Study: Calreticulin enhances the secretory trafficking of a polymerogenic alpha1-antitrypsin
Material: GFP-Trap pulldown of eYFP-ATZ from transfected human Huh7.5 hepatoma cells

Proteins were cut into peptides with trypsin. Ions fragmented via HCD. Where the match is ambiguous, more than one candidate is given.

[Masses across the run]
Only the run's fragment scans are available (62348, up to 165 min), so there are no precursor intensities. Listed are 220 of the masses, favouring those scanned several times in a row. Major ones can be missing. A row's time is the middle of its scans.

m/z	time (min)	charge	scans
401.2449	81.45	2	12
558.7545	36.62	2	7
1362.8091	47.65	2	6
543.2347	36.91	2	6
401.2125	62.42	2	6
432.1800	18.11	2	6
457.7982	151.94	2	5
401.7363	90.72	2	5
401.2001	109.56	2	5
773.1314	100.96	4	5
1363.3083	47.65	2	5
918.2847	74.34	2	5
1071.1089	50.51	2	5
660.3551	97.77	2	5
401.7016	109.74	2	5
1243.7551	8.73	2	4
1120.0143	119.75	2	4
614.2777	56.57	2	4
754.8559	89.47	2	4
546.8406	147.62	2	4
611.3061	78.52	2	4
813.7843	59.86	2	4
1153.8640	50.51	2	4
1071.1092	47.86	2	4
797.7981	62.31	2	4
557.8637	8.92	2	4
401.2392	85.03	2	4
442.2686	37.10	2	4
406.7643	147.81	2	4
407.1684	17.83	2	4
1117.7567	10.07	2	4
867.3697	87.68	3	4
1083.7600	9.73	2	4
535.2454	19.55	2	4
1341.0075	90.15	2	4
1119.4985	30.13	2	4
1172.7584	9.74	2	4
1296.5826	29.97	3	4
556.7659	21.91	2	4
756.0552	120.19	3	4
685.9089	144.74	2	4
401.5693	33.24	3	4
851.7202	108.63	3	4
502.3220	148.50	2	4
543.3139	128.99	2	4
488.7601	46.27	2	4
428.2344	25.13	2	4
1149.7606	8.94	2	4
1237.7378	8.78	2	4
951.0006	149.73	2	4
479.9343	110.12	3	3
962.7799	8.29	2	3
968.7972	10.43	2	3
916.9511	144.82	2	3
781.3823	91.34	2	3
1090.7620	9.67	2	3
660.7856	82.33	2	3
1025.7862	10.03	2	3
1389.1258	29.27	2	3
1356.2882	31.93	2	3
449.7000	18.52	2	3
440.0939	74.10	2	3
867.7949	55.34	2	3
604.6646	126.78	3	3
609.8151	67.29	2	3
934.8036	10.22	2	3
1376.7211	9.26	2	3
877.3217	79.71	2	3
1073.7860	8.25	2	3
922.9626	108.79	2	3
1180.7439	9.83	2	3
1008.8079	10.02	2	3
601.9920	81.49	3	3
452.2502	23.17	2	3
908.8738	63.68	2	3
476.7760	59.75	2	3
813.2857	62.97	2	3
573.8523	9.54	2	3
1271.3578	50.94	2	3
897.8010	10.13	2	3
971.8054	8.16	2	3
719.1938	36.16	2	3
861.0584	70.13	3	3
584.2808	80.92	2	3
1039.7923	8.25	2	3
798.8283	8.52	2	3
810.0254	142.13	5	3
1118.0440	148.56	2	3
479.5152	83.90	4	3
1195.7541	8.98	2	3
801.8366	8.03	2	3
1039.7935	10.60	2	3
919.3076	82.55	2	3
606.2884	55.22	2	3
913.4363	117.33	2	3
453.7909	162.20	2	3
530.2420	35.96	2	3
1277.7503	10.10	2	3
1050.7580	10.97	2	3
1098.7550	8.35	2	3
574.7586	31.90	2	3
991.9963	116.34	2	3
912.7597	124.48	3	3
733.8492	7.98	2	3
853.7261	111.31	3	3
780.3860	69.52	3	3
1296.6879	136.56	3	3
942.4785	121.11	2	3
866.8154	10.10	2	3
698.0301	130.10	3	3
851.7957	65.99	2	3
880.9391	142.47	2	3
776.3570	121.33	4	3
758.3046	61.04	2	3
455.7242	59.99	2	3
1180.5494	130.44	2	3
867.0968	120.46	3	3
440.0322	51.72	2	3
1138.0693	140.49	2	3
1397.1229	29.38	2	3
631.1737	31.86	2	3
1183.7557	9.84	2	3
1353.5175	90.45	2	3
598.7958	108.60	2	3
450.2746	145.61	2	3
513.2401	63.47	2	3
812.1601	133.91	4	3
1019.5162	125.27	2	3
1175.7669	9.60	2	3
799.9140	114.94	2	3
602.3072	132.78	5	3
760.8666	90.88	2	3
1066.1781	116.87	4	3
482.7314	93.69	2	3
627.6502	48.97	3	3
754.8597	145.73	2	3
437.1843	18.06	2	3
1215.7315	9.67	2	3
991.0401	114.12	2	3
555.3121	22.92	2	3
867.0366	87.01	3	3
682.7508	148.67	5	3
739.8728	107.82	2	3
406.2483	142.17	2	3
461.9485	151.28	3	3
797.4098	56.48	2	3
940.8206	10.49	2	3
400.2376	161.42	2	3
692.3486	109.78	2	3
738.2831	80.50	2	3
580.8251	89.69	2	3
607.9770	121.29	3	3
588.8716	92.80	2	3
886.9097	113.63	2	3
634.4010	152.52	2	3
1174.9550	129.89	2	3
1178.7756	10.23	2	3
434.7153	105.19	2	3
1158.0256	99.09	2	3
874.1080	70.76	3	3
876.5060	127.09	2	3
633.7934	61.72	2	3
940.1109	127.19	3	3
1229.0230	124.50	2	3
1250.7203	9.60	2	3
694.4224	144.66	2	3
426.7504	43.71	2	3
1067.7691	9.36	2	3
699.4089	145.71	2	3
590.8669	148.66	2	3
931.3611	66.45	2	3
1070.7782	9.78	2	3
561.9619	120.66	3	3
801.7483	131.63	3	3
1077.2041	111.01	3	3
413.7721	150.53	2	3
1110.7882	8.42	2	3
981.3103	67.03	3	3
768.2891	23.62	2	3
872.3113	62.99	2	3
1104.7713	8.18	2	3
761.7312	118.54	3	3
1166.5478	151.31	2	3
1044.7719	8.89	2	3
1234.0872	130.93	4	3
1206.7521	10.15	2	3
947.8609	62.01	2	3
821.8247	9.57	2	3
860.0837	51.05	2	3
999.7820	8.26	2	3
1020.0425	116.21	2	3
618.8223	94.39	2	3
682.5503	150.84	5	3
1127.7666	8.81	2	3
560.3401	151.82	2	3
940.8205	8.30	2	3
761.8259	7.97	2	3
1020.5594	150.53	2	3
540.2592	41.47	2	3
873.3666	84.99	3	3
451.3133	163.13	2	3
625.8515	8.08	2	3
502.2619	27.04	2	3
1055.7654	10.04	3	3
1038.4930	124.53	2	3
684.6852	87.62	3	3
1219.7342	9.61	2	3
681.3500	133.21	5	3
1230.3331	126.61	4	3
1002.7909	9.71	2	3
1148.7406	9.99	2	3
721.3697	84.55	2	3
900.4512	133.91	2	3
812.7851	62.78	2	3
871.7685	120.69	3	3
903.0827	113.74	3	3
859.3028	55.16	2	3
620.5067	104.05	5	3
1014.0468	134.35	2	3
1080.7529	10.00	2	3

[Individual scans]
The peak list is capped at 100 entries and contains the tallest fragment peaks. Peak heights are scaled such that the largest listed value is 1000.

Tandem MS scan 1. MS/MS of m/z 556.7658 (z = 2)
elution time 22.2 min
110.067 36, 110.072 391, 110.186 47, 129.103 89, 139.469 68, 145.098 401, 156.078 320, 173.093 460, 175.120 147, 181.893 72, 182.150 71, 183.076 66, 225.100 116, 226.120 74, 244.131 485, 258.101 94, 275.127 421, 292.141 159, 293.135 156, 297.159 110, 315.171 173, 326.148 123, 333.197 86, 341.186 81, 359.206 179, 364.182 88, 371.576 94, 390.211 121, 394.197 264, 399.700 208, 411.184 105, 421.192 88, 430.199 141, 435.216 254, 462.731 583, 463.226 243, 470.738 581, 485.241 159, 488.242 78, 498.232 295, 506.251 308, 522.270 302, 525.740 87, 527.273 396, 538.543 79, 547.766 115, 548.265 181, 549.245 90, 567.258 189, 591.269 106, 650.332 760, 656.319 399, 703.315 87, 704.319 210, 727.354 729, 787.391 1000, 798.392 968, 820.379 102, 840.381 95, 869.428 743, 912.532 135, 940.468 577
Peptide matches: {"TSHHQYPSR": "confident"}
From: Androgen-induced gene 1 protein (AIG1, Q9NVV5)
Peak annotations: 110.072 Imm-H, 175.120 y1+, 326.148 b3+, 359.206 y3+, 394.197 y6++, 462.731 y7++, 506.251 y8++, 522.270 y4+, 547.766 precursor-H2O++, 591.269 b5+, 650.332 y5+, 787.391 y6+

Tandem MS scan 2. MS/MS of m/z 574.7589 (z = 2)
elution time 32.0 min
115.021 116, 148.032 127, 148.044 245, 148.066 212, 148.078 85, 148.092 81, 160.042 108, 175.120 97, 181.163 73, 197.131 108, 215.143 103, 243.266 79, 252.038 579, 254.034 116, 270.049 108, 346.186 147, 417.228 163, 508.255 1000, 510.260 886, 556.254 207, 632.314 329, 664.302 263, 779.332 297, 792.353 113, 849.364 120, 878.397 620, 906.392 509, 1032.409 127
Peptide matches: {"ELGGC(cam)SQAGNR": "confident"}
From: Arf-GAP domain and FG repeat-containing protein 2 (AGFG2, O95081)
Peak annotations: 175.120 y1+, 215.143 a2+, 346.186 y3+, 417.228 y4+, 632.314 y6+, 792.353 y7+, 849.364 y8+, 906.392 y9+

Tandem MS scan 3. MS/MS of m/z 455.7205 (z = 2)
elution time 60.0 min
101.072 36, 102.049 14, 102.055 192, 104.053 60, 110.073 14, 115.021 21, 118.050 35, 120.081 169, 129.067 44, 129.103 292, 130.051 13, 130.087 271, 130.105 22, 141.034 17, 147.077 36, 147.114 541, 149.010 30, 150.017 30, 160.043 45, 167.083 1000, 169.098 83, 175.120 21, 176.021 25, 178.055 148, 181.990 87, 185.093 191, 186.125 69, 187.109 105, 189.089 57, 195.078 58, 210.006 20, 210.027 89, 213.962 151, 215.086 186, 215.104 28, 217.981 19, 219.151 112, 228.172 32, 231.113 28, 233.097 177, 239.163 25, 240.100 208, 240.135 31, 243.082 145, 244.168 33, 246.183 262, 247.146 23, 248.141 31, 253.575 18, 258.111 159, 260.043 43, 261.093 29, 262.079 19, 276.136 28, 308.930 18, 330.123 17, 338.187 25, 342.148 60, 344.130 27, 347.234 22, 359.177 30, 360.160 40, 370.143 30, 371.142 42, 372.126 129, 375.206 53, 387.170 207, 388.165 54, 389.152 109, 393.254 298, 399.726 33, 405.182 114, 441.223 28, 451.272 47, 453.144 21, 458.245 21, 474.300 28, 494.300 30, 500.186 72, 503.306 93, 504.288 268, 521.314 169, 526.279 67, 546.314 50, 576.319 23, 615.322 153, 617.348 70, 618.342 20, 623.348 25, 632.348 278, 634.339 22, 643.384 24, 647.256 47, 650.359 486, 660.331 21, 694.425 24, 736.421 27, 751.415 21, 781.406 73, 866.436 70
Peptide matches: {"EMEQFVK": "confident"}
From: Testin (TES, Q9UGI8)
Peak annotations: 101.072 Imm-Q, 102.055 a1+, 104.053 Imm-M, 120.081 Imm-F, 129.103 y1-H2O+, 130.087 y1-NH3+, 130.105 y1-H2O+ M+1, 147.114 y1+, 228.172 y2-H2O+, 233.097 a2+, 243.082 b2-H2O+, 246.183 y2+, 261.093 b2+, 371.142 MEQ-H2O internal, 372.126 b3-H2O+, 375.206 QFV internal, 387.170 EQF-H2O internal, 389.152 MEQ internal, 393.254 y3+, 405.182 EQF internal, 500.186 b4-H2O+, 503.306 y4-H2O+, 504.288 y4-NH3+, 521.314 y4+, 632.348 y5-H2O+, 647.256 b5-H2O+, 650.359 y5+, 781.406 y6+

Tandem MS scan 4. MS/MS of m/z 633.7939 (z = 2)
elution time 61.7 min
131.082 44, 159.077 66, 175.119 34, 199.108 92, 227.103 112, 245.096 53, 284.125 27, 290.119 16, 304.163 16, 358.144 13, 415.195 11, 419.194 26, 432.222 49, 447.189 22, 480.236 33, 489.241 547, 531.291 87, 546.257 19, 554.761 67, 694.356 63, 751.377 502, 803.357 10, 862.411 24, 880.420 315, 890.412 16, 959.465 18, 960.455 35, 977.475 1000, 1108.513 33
Peptide matches: {"SAMPEGYVQER": "confident"}
From: Green fluorescent protein (GFP, P42212, Aequorea victoria)
Peak annotations: 131.082 a2+, 159.077 b2+, 175.119 y1+, 199.108 PE-CO internal, 227.103 PE internal, 284.125 PEG internal, 290.119 b3+, 304.163 y2+, 358.144 MPE internal, 415.195 y3-NH3+, 432.222 y3+, 447.189 PEGY internal, 480.236 y8-H2O++, 489.241 y8++, 531.291 y4+, 546.257 PEGYV internal, 554.761 y9++, 694.356 y5+, 751.377 y6+, 862.411 y7-H2O+, 880.420 y7+, 959.465 y8-H2O+, 960.455 y8-NH3+, 977.475 y8+, 1108.513 y9+

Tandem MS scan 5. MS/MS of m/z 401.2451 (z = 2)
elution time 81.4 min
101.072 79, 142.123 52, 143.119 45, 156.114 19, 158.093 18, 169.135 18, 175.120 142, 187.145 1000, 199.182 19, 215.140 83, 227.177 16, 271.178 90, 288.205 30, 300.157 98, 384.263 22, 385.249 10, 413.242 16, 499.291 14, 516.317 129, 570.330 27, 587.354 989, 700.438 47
Peptide matches: {"TIADIIR": "confident"}
From: T-complex protein 1 subunit gamma (CCT3, P49368) (or a close relative)
Peak annotations: 158.093 y1-NH3+, 175.120 y1+, 187.145 a2+, 199.182 II-CO internal, 215.140 b2+, 227.177 II internal, 271.178 y2-NH3+, 288.205 y2+, 300.157 IAD internal, 384.263 y3-NH3+, 413.242 IADI internal, 499.291 y4-NH3+, 516.317 y4+, 570.330 y5-NH3+, 587.354 y5+, 700.438 y6+

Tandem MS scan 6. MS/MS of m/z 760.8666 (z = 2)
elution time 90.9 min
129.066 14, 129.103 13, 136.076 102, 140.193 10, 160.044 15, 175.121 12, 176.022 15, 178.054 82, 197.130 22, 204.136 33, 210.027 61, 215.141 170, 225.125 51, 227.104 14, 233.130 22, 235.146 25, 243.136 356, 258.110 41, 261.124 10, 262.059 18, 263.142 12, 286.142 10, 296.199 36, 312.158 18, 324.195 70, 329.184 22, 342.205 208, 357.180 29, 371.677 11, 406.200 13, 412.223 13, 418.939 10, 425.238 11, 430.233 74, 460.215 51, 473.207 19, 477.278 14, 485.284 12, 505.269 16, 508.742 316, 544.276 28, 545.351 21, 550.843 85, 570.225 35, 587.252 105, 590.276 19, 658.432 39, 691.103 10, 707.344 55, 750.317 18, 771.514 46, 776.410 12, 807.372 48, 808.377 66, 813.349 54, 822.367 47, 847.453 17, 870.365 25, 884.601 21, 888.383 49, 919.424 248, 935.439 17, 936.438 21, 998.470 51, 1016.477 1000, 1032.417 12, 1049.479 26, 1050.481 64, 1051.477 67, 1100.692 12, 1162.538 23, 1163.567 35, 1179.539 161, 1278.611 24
Peptide matches: {"ELVYPPDYNPEGK": "confident"}
From: X-ray repair cross-complementing protein 6 (XRCC6, P12956)
Peak annotations: 129.103 y1-H2O+, 136.076 Imm-Y, 204.136 y2+, 215.141 a2+, 225.125 b2-H2O+, 227.104 PE internal, 233.130 YP-CO internal, 235.146 VY-CO internal, 243.136 b2+, 261.124 YP internal, 263.142 VY internal, 324.195 b3-H2O+, 342.205 b3+, 412.223 y4-H2O+, 430.233 y4+, 460.215 y8++, 473.207 YPPD internal, 477.278 a4+, 505.269 b4+, 508.742 y9++, 544.276 y5+, 587.252 PPDYN internal, 590.276 y10++, 707.344 y6+, 822.367 y7+, 919.424 y8+, 998.470 y9-H2O+, 1016.477 y9+, 1179.539 y10+, 1278.611 y11+

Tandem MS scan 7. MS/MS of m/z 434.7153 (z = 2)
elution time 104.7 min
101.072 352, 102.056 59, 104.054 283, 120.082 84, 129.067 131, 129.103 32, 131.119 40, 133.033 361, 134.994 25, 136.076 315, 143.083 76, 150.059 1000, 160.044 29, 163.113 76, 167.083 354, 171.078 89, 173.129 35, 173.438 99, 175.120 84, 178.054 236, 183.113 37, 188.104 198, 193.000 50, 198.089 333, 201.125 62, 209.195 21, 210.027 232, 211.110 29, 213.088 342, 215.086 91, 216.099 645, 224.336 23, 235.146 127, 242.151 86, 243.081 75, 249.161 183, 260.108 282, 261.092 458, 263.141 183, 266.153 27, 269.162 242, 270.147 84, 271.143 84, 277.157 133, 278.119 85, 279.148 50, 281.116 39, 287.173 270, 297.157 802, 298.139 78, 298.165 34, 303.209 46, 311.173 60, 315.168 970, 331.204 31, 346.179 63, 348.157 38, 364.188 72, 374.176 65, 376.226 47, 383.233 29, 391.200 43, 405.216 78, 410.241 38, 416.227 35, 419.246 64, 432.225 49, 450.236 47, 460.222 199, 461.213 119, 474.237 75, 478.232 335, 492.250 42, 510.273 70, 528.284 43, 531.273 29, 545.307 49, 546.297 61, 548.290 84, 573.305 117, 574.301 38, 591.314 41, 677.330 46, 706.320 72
Peptide matches: {"NTVYLQM": "fairly confident"}
From: Immunoglobulin alpha-2 heavy chain (P0DOX2)
Peak annotations: 101.072 Imm-Q, 104.054 Imm-M, 136.076 Imm-Y, 150.059 y1+, 173.129 TV-CO internal, 183.113 TV-H2O internal, 188.104 a2+, 198.089 b2-H2O+, 201.125 TV internal, 216.099 b2+, 235.146 VY-CO internal, 242.151 LQ internal, 249.161 YL-CO internal, 260.108 y2-H2O+, 261.092 y2-NH3+, 263.141 VY internal, 277.157 YL internal, 278.119 y2+, 287.173 a3+, 297.157 b3-H2O+, 298.139 b3-NH3+, 315.168 b3+, 346.179 TVY-H2O internal, 364.188 TVY internal, 374.176 y3-NH3+, 376.226 VYL internal, 391.200 y3+, 405.216 YLQ internal, 450.236 a4+, 460.222 b4-H2O+, 478.232 b4+, 573.305 b5-H2O+, 591.314 b5+

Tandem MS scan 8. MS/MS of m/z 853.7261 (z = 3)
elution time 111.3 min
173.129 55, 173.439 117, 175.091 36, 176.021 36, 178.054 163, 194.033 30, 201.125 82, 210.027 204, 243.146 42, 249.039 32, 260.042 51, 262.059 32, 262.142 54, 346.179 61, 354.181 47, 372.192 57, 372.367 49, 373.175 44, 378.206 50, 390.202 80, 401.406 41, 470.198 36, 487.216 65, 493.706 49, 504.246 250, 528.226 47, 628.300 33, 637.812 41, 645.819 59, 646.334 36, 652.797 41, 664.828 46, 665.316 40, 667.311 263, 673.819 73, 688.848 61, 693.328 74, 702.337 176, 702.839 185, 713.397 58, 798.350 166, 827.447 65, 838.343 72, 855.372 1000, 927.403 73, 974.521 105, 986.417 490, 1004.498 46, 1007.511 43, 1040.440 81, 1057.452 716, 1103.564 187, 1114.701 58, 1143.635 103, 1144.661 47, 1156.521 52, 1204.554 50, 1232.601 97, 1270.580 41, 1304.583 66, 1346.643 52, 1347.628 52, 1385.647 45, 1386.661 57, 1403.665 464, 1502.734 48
Peptide matches: {"VTYLVHNFEEGGGVAMGMYNQDK": "confident"}
From: Isocitrate dehydrogenase [NADP] cytoplasmic (IDH1, O75874)
Peak annotations: 173.129 a2+, 201.125 b2+, 262.142 y2+, 346.179 b3-H2O+, 372.192 y3-H2O+, 373.175 y3-NH3+, 378.206 TYL internal, 390.202 y3+, 487.216 y4-NH3+, 493.706 y8++, 504.246 y4+, 528.226 HNFE internal, 664.828 b12-H2O++, 665.316 b12-NH3++, 667.311 y5+, 673.819 b12++, 693.328 b13-H2O++, 702.337 b13++, 702.839 b13++ M+1, 713.397 b6+, 798.350 y6+, 827.447 b7+, 838.343 y7-NH3+, 855.372 y7+, 974.521 b8+, 986.417 y8+, 1057.452 y9+, 1103.564 b9+, 1156.521 y10+, 1232.601 b10+, 1270.580 y12+, 1346.643 b12+, 1385.647 b13-H2O+, 1386.661 b13-NH3+, 1403.665 b13+, 1502.734 b14+

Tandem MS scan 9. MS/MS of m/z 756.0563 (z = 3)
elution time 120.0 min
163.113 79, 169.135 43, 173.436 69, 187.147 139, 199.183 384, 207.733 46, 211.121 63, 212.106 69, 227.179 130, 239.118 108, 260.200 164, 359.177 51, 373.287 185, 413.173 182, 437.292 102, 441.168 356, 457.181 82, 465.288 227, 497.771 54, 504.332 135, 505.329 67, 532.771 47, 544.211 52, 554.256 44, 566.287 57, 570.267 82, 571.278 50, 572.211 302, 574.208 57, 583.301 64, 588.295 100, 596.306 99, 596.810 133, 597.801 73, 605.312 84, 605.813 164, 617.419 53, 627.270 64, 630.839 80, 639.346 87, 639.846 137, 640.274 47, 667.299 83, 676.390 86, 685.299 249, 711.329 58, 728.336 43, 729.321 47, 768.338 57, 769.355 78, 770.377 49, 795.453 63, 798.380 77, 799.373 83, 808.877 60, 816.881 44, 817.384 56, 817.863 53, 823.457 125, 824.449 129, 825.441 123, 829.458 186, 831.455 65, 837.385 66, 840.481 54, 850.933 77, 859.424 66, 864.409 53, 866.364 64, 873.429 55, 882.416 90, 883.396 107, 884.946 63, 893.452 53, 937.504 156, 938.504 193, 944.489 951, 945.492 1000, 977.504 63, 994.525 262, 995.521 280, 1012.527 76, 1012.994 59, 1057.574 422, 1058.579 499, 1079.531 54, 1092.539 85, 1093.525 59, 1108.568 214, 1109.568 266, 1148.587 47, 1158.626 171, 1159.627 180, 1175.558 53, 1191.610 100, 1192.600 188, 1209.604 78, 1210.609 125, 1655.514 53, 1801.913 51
Peptide matches: {"IITHPNFNGNTLDN(-nh3)DIMLIK": "leaning"}
From: Trypsin (P00761, Sus scrofa), a common contaminant, if the peptide is right
Peak annotations: 187.147 y3++, 199.183 a2+, 227.179 b2+, 260.200 y2+, 359.177 PNF internal, 373.287 y3+, 437.292 a4+, 441.168 LDN(-nh3)D internal, 457.181 N(-nh3)DIM internal, 465.288 b4+, 497.771 b9++, 504.332 y4+, 596.306 b11-H2O++, 596.810 b11-H2O++ M+1, 605.312 b11++, 617.419 y5+, 676.390 b6+, 816.881 b15-NH3++, 817.384 b15-NH3++ M+1, 823.457 b7+, 829.458 y7+, 873.429 b16-NH3++, 937.504 b8+, 944.489 y8+, 945.492 y8+ M+1, 977.504 b9-NH3+, 994.525 b9+, 995.521 b9+ M+1, 1057.574 y9+, 1058.579 y9+ M+1, 1108.568 b10+, 1109.568 b10+ M+1, 1158.626 y10+, 1159.627 y10+ M+1, 1191.610 b11-H2O+, 1192.600 b11-NH3+, 1801.913 y16+

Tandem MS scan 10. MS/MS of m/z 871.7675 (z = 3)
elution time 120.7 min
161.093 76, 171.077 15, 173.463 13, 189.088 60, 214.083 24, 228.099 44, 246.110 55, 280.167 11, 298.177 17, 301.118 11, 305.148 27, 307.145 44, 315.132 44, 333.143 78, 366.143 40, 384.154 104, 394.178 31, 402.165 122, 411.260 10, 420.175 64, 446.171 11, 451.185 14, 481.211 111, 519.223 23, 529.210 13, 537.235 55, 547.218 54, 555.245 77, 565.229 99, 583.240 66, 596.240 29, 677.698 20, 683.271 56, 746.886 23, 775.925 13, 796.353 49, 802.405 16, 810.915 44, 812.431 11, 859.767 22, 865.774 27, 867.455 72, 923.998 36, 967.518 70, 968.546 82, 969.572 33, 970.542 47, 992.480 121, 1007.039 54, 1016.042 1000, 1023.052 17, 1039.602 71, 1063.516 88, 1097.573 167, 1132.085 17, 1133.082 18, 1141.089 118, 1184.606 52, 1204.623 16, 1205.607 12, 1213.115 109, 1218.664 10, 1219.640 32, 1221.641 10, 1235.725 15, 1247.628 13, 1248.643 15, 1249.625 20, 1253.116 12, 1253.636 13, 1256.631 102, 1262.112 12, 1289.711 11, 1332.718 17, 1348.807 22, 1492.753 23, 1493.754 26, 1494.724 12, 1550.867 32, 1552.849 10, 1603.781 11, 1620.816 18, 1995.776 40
Peptide matches: {"SSGTSYPDVLKC(cam)LKAPILSDSSC(cam)K": "fairly confident"}
From: Serine protease 1 (PRSS1, P00760, Bos taurus), a common contaminant
Peak annotations: 161.093 TS-CO internal, 171.077 TS-H2O internal, 189.088 TS internal, 214.083 b3-H2O+, 228.099 SGT-H2O internal, 246.110 SGT internal, 305.148 a4+, 307.145 y2+, 315.132 b4-H2O+, 333.143 b4+, 394.178 y3+, 402.165 b5-H2O+, 411.260 PILS internal, 420.175 b5+, 481.211 y4+, 555.245 a6+, 565.229 b6-H2O+, 583.240 b6+, 596.240 y5+, 683.271 y6+, 796.353 y7+, 865.774 precursor-H2O+++, 967.518 y17++, 1007.039 y18-H2O++, 1016.042 y18++, 1097.573 y19++, 1132.085 y20-H2O++, 1141.089 y20++

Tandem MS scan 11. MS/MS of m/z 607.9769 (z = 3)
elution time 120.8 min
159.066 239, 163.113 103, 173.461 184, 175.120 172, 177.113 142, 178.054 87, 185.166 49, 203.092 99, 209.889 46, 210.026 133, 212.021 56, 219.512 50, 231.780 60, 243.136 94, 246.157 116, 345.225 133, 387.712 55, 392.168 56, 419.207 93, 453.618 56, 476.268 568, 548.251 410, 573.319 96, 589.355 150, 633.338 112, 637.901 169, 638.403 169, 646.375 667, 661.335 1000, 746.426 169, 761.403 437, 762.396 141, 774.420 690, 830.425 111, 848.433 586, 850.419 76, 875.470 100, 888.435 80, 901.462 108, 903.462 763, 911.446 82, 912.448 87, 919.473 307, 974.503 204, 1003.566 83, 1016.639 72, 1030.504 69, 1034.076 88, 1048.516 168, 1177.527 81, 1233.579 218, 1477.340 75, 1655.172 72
Peptide matches: {"RFDEILEASDGIMVAR": "confident"}
From: Pyruvate kinase PKM (PKM, P14618)
Peak annotations: 175.120 y1+, 243.136 EI internal, 246.157 y2+, 345.225 y3+, 387.712 b6++, 419.207 b3+, 476.268 y4+, 548.251 b4+, 589.355 y5+, 633.338 a5+, 646.375 y6+, 661.335 b5+, 746.426 a6+, 761.403 y7+, 774.420 b6+, 830.425 y8-H2O+, 848.433 y8+, 875.470 a7+, 901.462 y9-H2O+, 903.462 b7+, 919.473 y9+, 974.503 b8+, 1030.504 y10-H2O+, 1048.516 y10+, 1233.579 b11+

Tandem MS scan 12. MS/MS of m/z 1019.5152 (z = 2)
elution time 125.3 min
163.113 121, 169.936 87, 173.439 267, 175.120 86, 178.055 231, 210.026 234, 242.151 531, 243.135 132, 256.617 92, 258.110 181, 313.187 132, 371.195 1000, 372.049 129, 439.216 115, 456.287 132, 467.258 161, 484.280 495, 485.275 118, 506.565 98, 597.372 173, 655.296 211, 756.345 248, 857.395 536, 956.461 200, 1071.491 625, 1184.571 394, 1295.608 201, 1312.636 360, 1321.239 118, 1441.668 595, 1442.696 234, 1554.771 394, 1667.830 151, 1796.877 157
Peptide matches: {"IQEIIEQLDVTTSEYEK": "confident"}
From: 60 kDa heat shock protein, mitochondrial (HSPD1, P10809)
Peak annotations: 242.151 b2+, 243.135 EI internal, 258.110 QE internal, 371.195 b3+, 439.216 y3+, 456.287 a4+, 467.258 b4-NH3+, 484.280 b4+, 655.296 y5+, 756.345 y6+, 857.395 y7+, 956.461 y8+, 1071.491 y9+, 1184.571 y10+, 1295.608 y11-NH3+, 1312.636 y11+, 1441.668 y12+, 1554.771 y13+, 1667.830 y14+, 1796.877 y15+

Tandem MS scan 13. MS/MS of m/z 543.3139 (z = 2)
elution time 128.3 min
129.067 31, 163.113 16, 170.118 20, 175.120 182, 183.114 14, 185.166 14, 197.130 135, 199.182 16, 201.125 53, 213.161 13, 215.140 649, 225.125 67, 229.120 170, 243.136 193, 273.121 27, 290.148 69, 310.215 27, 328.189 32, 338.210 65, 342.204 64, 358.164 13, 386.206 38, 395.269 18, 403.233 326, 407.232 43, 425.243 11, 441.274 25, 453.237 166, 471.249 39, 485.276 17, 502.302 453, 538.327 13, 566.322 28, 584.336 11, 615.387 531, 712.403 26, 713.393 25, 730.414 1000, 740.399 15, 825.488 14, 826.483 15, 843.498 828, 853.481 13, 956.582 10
Peptide matches: {"EIIDLVLDR": "confident"}
From: Tubulin alpha-1B chain (TUBA1B, P68363) (or a close relative)
Peak annotations: 175.120 y1+, 185.166 LV-CO internal, 201.125 ID-CO internal, 213.161 LV internal, 215.140 a2+, 225.125 b2-H2O+, 229.120 ID internal, 243.136 b2+, 273.121 y2-NH3+, 290.148 y2+, 328.189 DLV internal, 338.210 b3-H2O+, 342.204 IID internal, 386.206 y3-NH3+, 403.233 y3+, 441.274 IDLV internal, 453.237 b4-H2O+, 471.249 b4+, 485.276 y4-NH3+, 502.302 y4+, 566.322 b5-H2O+, 584.336 b5+, 615.387 y5+, 712.403 y6-H2O+, 713.393 y6-NH3+, 730.414 y6+, 825.488 y7-H2O+, 843.498 y7+, 956.582 y8+

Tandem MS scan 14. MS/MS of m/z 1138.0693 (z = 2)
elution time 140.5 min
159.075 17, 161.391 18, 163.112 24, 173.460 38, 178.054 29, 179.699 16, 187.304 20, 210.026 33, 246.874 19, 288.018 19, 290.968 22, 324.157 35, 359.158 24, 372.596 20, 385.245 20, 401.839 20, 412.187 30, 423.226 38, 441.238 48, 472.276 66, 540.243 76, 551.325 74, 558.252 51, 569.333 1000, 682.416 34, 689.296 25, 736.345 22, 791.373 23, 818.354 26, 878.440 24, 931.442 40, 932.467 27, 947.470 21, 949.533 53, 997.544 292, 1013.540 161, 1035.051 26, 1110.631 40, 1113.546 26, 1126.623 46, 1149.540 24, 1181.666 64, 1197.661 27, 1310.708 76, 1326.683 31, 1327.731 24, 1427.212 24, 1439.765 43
Peptide matches: {"GTEAAGAMFLEAIPM(ox)SIPPEVK": "confident"}
From: Alpha-1-antitrypsin (SERPINA1, P01009)
Peak annotations: 159.075 b2+, 324.157 PPE internal, 359.158 b4+, 412.187 b5-H2O+, 423.226 PPEV internal, 472.276 y4+, 540.243 b7-H2O+, 551.325 y5-H2O+, 558.252 b7+, 569.333 y5+, 682.416 y6+, 689.296 b8+, 818.354 b9-H2O+, 931.442 b10-H2O+, 1013.540 y9+, 1126.623 y10+, 1149.540 b12+, 1197.661 y11+

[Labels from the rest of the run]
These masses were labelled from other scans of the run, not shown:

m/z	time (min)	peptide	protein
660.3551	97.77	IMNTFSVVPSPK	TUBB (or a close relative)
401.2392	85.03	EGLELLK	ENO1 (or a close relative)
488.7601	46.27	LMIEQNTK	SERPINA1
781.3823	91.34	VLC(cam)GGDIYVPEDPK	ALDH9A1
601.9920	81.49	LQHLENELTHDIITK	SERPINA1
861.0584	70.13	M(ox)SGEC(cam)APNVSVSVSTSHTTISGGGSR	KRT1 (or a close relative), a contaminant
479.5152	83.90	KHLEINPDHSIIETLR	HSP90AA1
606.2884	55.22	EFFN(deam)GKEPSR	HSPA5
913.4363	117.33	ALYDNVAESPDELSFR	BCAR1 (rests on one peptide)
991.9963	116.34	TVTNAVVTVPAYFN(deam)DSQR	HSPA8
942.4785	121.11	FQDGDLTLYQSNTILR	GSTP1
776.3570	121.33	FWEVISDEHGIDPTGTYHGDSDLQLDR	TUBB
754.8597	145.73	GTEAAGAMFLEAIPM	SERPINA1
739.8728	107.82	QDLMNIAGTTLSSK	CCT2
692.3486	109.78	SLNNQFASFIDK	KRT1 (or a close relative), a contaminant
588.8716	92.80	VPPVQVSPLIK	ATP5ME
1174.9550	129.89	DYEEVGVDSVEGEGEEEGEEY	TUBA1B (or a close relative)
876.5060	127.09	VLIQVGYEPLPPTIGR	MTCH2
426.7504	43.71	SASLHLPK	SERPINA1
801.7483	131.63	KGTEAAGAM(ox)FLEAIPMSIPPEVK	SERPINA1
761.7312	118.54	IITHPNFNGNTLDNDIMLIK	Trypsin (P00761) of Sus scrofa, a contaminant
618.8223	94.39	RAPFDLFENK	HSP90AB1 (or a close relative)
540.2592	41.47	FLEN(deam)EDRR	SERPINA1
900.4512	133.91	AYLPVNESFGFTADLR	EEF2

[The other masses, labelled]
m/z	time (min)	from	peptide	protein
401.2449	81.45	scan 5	TIADIIR	CCT3 (or a close relative)
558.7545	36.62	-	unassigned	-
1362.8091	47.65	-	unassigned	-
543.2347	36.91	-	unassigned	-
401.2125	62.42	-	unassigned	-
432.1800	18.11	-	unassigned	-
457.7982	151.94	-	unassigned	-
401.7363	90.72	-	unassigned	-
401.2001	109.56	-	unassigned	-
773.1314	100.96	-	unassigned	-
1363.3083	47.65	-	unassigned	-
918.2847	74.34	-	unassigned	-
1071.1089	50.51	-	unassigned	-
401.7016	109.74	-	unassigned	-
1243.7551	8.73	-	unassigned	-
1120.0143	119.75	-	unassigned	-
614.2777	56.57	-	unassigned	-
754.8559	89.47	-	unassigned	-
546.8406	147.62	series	likely an ethoxylated polymer, in a series 44.026 Da apart in neutral mass	-
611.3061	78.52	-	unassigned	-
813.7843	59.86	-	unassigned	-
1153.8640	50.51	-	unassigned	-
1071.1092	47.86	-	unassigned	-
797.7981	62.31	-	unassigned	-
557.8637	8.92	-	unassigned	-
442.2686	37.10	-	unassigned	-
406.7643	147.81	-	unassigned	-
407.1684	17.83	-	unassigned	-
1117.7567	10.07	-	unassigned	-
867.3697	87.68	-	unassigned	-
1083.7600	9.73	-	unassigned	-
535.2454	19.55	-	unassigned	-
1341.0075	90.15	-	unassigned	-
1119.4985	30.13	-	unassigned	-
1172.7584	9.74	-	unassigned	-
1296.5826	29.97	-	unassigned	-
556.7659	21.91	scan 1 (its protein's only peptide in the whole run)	TSHHQYPSR	AIG1 (rests on one peptide)
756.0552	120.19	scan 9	IITHPNFNGNTLDN(-nh3)DIMLIK (uncertain)	Trypsin (P00761) of Sus scrofa, a contaminant, if the peptide is right
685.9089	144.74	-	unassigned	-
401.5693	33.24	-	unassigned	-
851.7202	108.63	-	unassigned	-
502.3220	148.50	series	likely an ethoxylated polymer, in a series 44.026 Da apart in neutral mass	-
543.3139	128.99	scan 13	EIIDLVLDR	TUBA1B (or a close relative)
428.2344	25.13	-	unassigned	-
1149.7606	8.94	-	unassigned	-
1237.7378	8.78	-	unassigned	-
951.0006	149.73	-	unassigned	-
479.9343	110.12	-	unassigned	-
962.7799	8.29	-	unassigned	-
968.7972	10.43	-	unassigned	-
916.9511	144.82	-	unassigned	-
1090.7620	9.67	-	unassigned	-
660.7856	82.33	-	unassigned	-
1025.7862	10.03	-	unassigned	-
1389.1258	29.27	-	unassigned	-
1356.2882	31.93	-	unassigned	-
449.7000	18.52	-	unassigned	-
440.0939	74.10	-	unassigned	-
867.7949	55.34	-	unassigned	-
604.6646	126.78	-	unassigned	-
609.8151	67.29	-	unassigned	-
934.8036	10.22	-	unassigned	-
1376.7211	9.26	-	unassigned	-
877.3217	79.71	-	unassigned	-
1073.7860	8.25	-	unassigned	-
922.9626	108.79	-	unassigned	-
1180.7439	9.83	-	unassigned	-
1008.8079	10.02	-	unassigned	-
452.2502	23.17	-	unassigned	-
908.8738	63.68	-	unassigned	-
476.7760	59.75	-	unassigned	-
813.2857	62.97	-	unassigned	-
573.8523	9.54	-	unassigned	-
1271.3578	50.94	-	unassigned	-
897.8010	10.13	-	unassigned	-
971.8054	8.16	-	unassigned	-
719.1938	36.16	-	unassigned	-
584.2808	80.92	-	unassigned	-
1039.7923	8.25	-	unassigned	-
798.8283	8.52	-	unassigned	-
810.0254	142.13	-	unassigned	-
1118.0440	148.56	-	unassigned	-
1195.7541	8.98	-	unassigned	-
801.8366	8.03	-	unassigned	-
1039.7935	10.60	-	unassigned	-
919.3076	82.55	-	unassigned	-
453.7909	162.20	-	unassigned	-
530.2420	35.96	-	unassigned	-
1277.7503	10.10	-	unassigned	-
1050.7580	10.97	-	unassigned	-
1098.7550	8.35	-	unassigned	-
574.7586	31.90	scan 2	ELGGC(cam)SQAGNR	AGFG2
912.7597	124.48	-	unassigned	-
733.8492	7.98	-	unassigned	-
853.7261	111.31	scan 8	VTYLVHNFEEGGGVAMGMYNQDK	IDH1
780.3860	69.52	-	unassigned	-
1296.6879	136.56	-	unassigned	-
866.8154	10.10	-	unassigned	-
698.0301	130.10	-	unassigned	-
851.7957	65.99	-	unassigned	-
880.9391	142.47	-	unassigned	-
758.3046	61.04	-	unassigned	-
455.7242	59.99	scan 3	EMEQFVK	TES
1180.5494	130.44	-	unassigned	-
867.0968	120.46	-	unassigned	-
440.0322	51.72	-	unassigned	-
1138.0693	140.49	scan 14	GTEAAGAMFLEAIPM(ox)SIPPEVK	SERPINA1
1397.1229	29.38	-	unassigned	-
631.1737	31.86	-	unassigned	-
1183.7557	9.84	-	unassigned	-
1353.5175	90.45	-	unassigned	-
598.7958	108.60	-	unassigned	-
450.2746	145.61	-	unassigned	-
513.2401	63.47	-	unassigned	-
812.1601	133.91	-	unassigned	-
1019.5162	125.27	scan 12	IQEIIEQLDVTTSEYEK	HSPD1
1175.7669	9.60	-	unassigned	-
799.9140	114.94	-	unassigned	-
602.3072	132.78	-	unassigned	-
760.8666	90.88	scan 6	ELVYPPDYNPEGK	XRCC6
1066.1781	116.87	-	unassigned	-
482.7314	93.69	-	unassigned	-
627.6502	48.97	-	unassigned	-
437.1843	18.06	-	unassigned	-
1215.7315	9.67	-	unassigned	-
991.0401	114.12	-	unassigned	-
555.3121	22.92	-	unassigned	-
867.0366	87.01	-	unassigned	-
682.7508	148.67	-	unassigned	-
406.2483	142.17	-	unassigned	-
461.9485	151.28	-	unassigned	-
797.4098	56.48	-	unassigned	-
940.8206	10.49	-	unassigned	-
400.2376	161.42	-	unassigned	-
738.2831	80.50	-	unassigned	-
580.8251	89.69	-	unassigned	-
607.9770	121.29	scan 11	RFDEILEASDGIMVAR	PKM
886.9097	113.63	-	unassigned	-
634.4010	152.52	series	likely an ethoxylated polymer, in a series 44.026 Da apart in neutral mass	-
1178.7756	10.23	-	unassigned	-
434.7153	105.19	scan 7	NTVYLQM	Immunoglobulin alpha-2 heavy chain (P0DOX2)
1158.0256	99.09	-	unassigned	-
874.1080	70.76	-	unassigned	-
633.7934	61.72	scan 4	SAMPEGYVQER	GFP
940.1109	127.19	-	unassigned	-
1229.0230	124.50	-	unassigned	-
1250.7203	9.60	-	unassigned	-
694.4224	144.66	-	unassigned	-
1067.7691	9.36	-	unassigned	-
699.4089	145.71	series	likely an ethoxylated polymer, in a series 44.026 Da apart in neutral mass	-
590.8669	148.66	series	likely an ethoxylated polymer, in a series 44.026 Da apart in neutral mass	-
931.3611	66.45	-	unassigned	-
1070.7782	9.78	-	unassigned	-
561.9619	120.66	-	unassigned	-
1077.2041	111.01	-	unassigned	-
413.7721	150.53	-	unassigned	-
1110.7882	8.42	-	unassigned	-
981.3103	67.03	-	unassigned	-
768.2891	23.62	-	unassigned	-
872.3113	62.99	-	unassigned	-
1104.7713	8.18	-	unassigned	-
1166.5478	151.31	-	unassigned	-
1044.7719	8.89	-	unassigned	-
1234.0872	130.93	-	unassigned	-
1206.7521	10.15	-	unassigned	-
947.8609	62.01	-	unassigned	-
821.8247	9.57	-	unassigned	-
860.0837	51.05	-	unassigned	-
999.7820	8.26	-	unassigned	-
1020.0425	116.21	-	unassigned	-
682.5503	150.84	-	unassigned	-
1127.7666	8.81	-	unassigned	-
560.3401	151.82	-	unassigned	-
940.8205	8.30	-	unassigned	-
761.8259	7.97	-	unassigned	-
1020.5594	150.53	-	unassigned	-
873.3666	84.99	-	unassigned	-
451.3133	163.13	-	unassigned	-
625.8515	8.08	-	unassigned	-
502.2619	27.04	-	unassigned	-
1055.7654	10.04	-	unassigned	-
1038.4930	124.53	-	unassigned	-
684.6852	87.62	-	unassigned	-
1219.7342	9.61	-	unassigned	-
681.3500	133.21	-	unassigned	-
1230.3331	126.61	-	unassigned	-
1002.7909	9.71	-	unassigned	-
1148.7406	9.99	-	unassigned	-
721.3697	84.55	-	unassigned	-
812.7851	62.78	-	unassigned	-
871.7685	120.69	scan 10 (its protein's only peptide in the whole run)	SSGTSYPDVLKC(cam)LKAPILSDSSC(cam)K	PRSS1 of Bos taurus, a contaminant (rests on one peptide)
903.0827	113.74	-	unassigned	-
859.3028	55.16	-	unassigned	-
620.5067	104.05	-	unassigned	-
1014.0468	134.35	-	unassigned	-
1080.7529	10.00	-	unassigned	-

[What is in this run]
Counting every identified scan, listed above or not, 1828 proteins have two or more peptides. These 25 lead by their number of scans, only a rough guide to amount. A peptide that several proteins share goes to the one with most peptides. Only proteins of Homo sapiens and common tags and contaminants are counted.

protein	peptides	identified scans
Alpha-1-antitrypsin (SERPINA1, P01009)	70	438
Cytoplasmic dynein 1 heavy chain 1 (DYNC1H1, Q14204)	152	169
Elongation factor 1-alpha 1 (EEF1A1, P68104) (or a close relative)	36	169
Endoplasmic reticulum chaperone BiP (HSPA5, P11021)	58	136
Green fluorescent protein (GFP, P42212, Aequorea victoria)	19	136
Fatty acid synthase (FASN, P49327)	99	132
Trypsin (P00761, Sus scrofa), a common contaminant	36	122
Heat shock protein HSP 90-beta (HSP90AB1, P08238)	53	112
Tubulin beta chain (TUBB, P07437)	32	99
Keratin, type II cytoskeletal 1 (KRT1, P04264), a common contaminant	46	86
Pyruvate kinase PKM (PKM, P14618)	43	86
DNA-dependent protein kinase catalytic subunit (PRKDC, P78527)	77	85
Heat shock cognate 71 kDa protein (HSPA8, P11142)	46	85
Talin-1 (TLN1, Q9Y490)	65	68
Elongation factor 2 (EEF2, P13639)	48	68
60 kDa heat shock protein, mitochondrial (HSPD1, P10809)	40	68
Bifunctional glutamate/proline--tRNA ligase (EPRS1, P07814)	61	67
Keratin, type I cytoskeletal 9 (KRT9, P35527), a common contaminant	33	66
Clathrin heavy chain 1 (CLTC, Q00610)	58	65
Transitional endoplasmic reticulum ATPase (VCP, P55072)	54	65
Tubulin alpha-1B chain (TUBA1B, P68363) (or a close relative)	25	64
Endoplasmin (HSP90B1, P14625)	40	55
Leucine-rich PPR motif-containing protein, mitochondrial (LRPPRC, P42704)	53	54
X-ray repair cross-complementing protein 6 (XRCC6, P12956)	42	54
Keratin, type I cytoskeletal 10 (KRT10, P13645), a common contaminant	40	54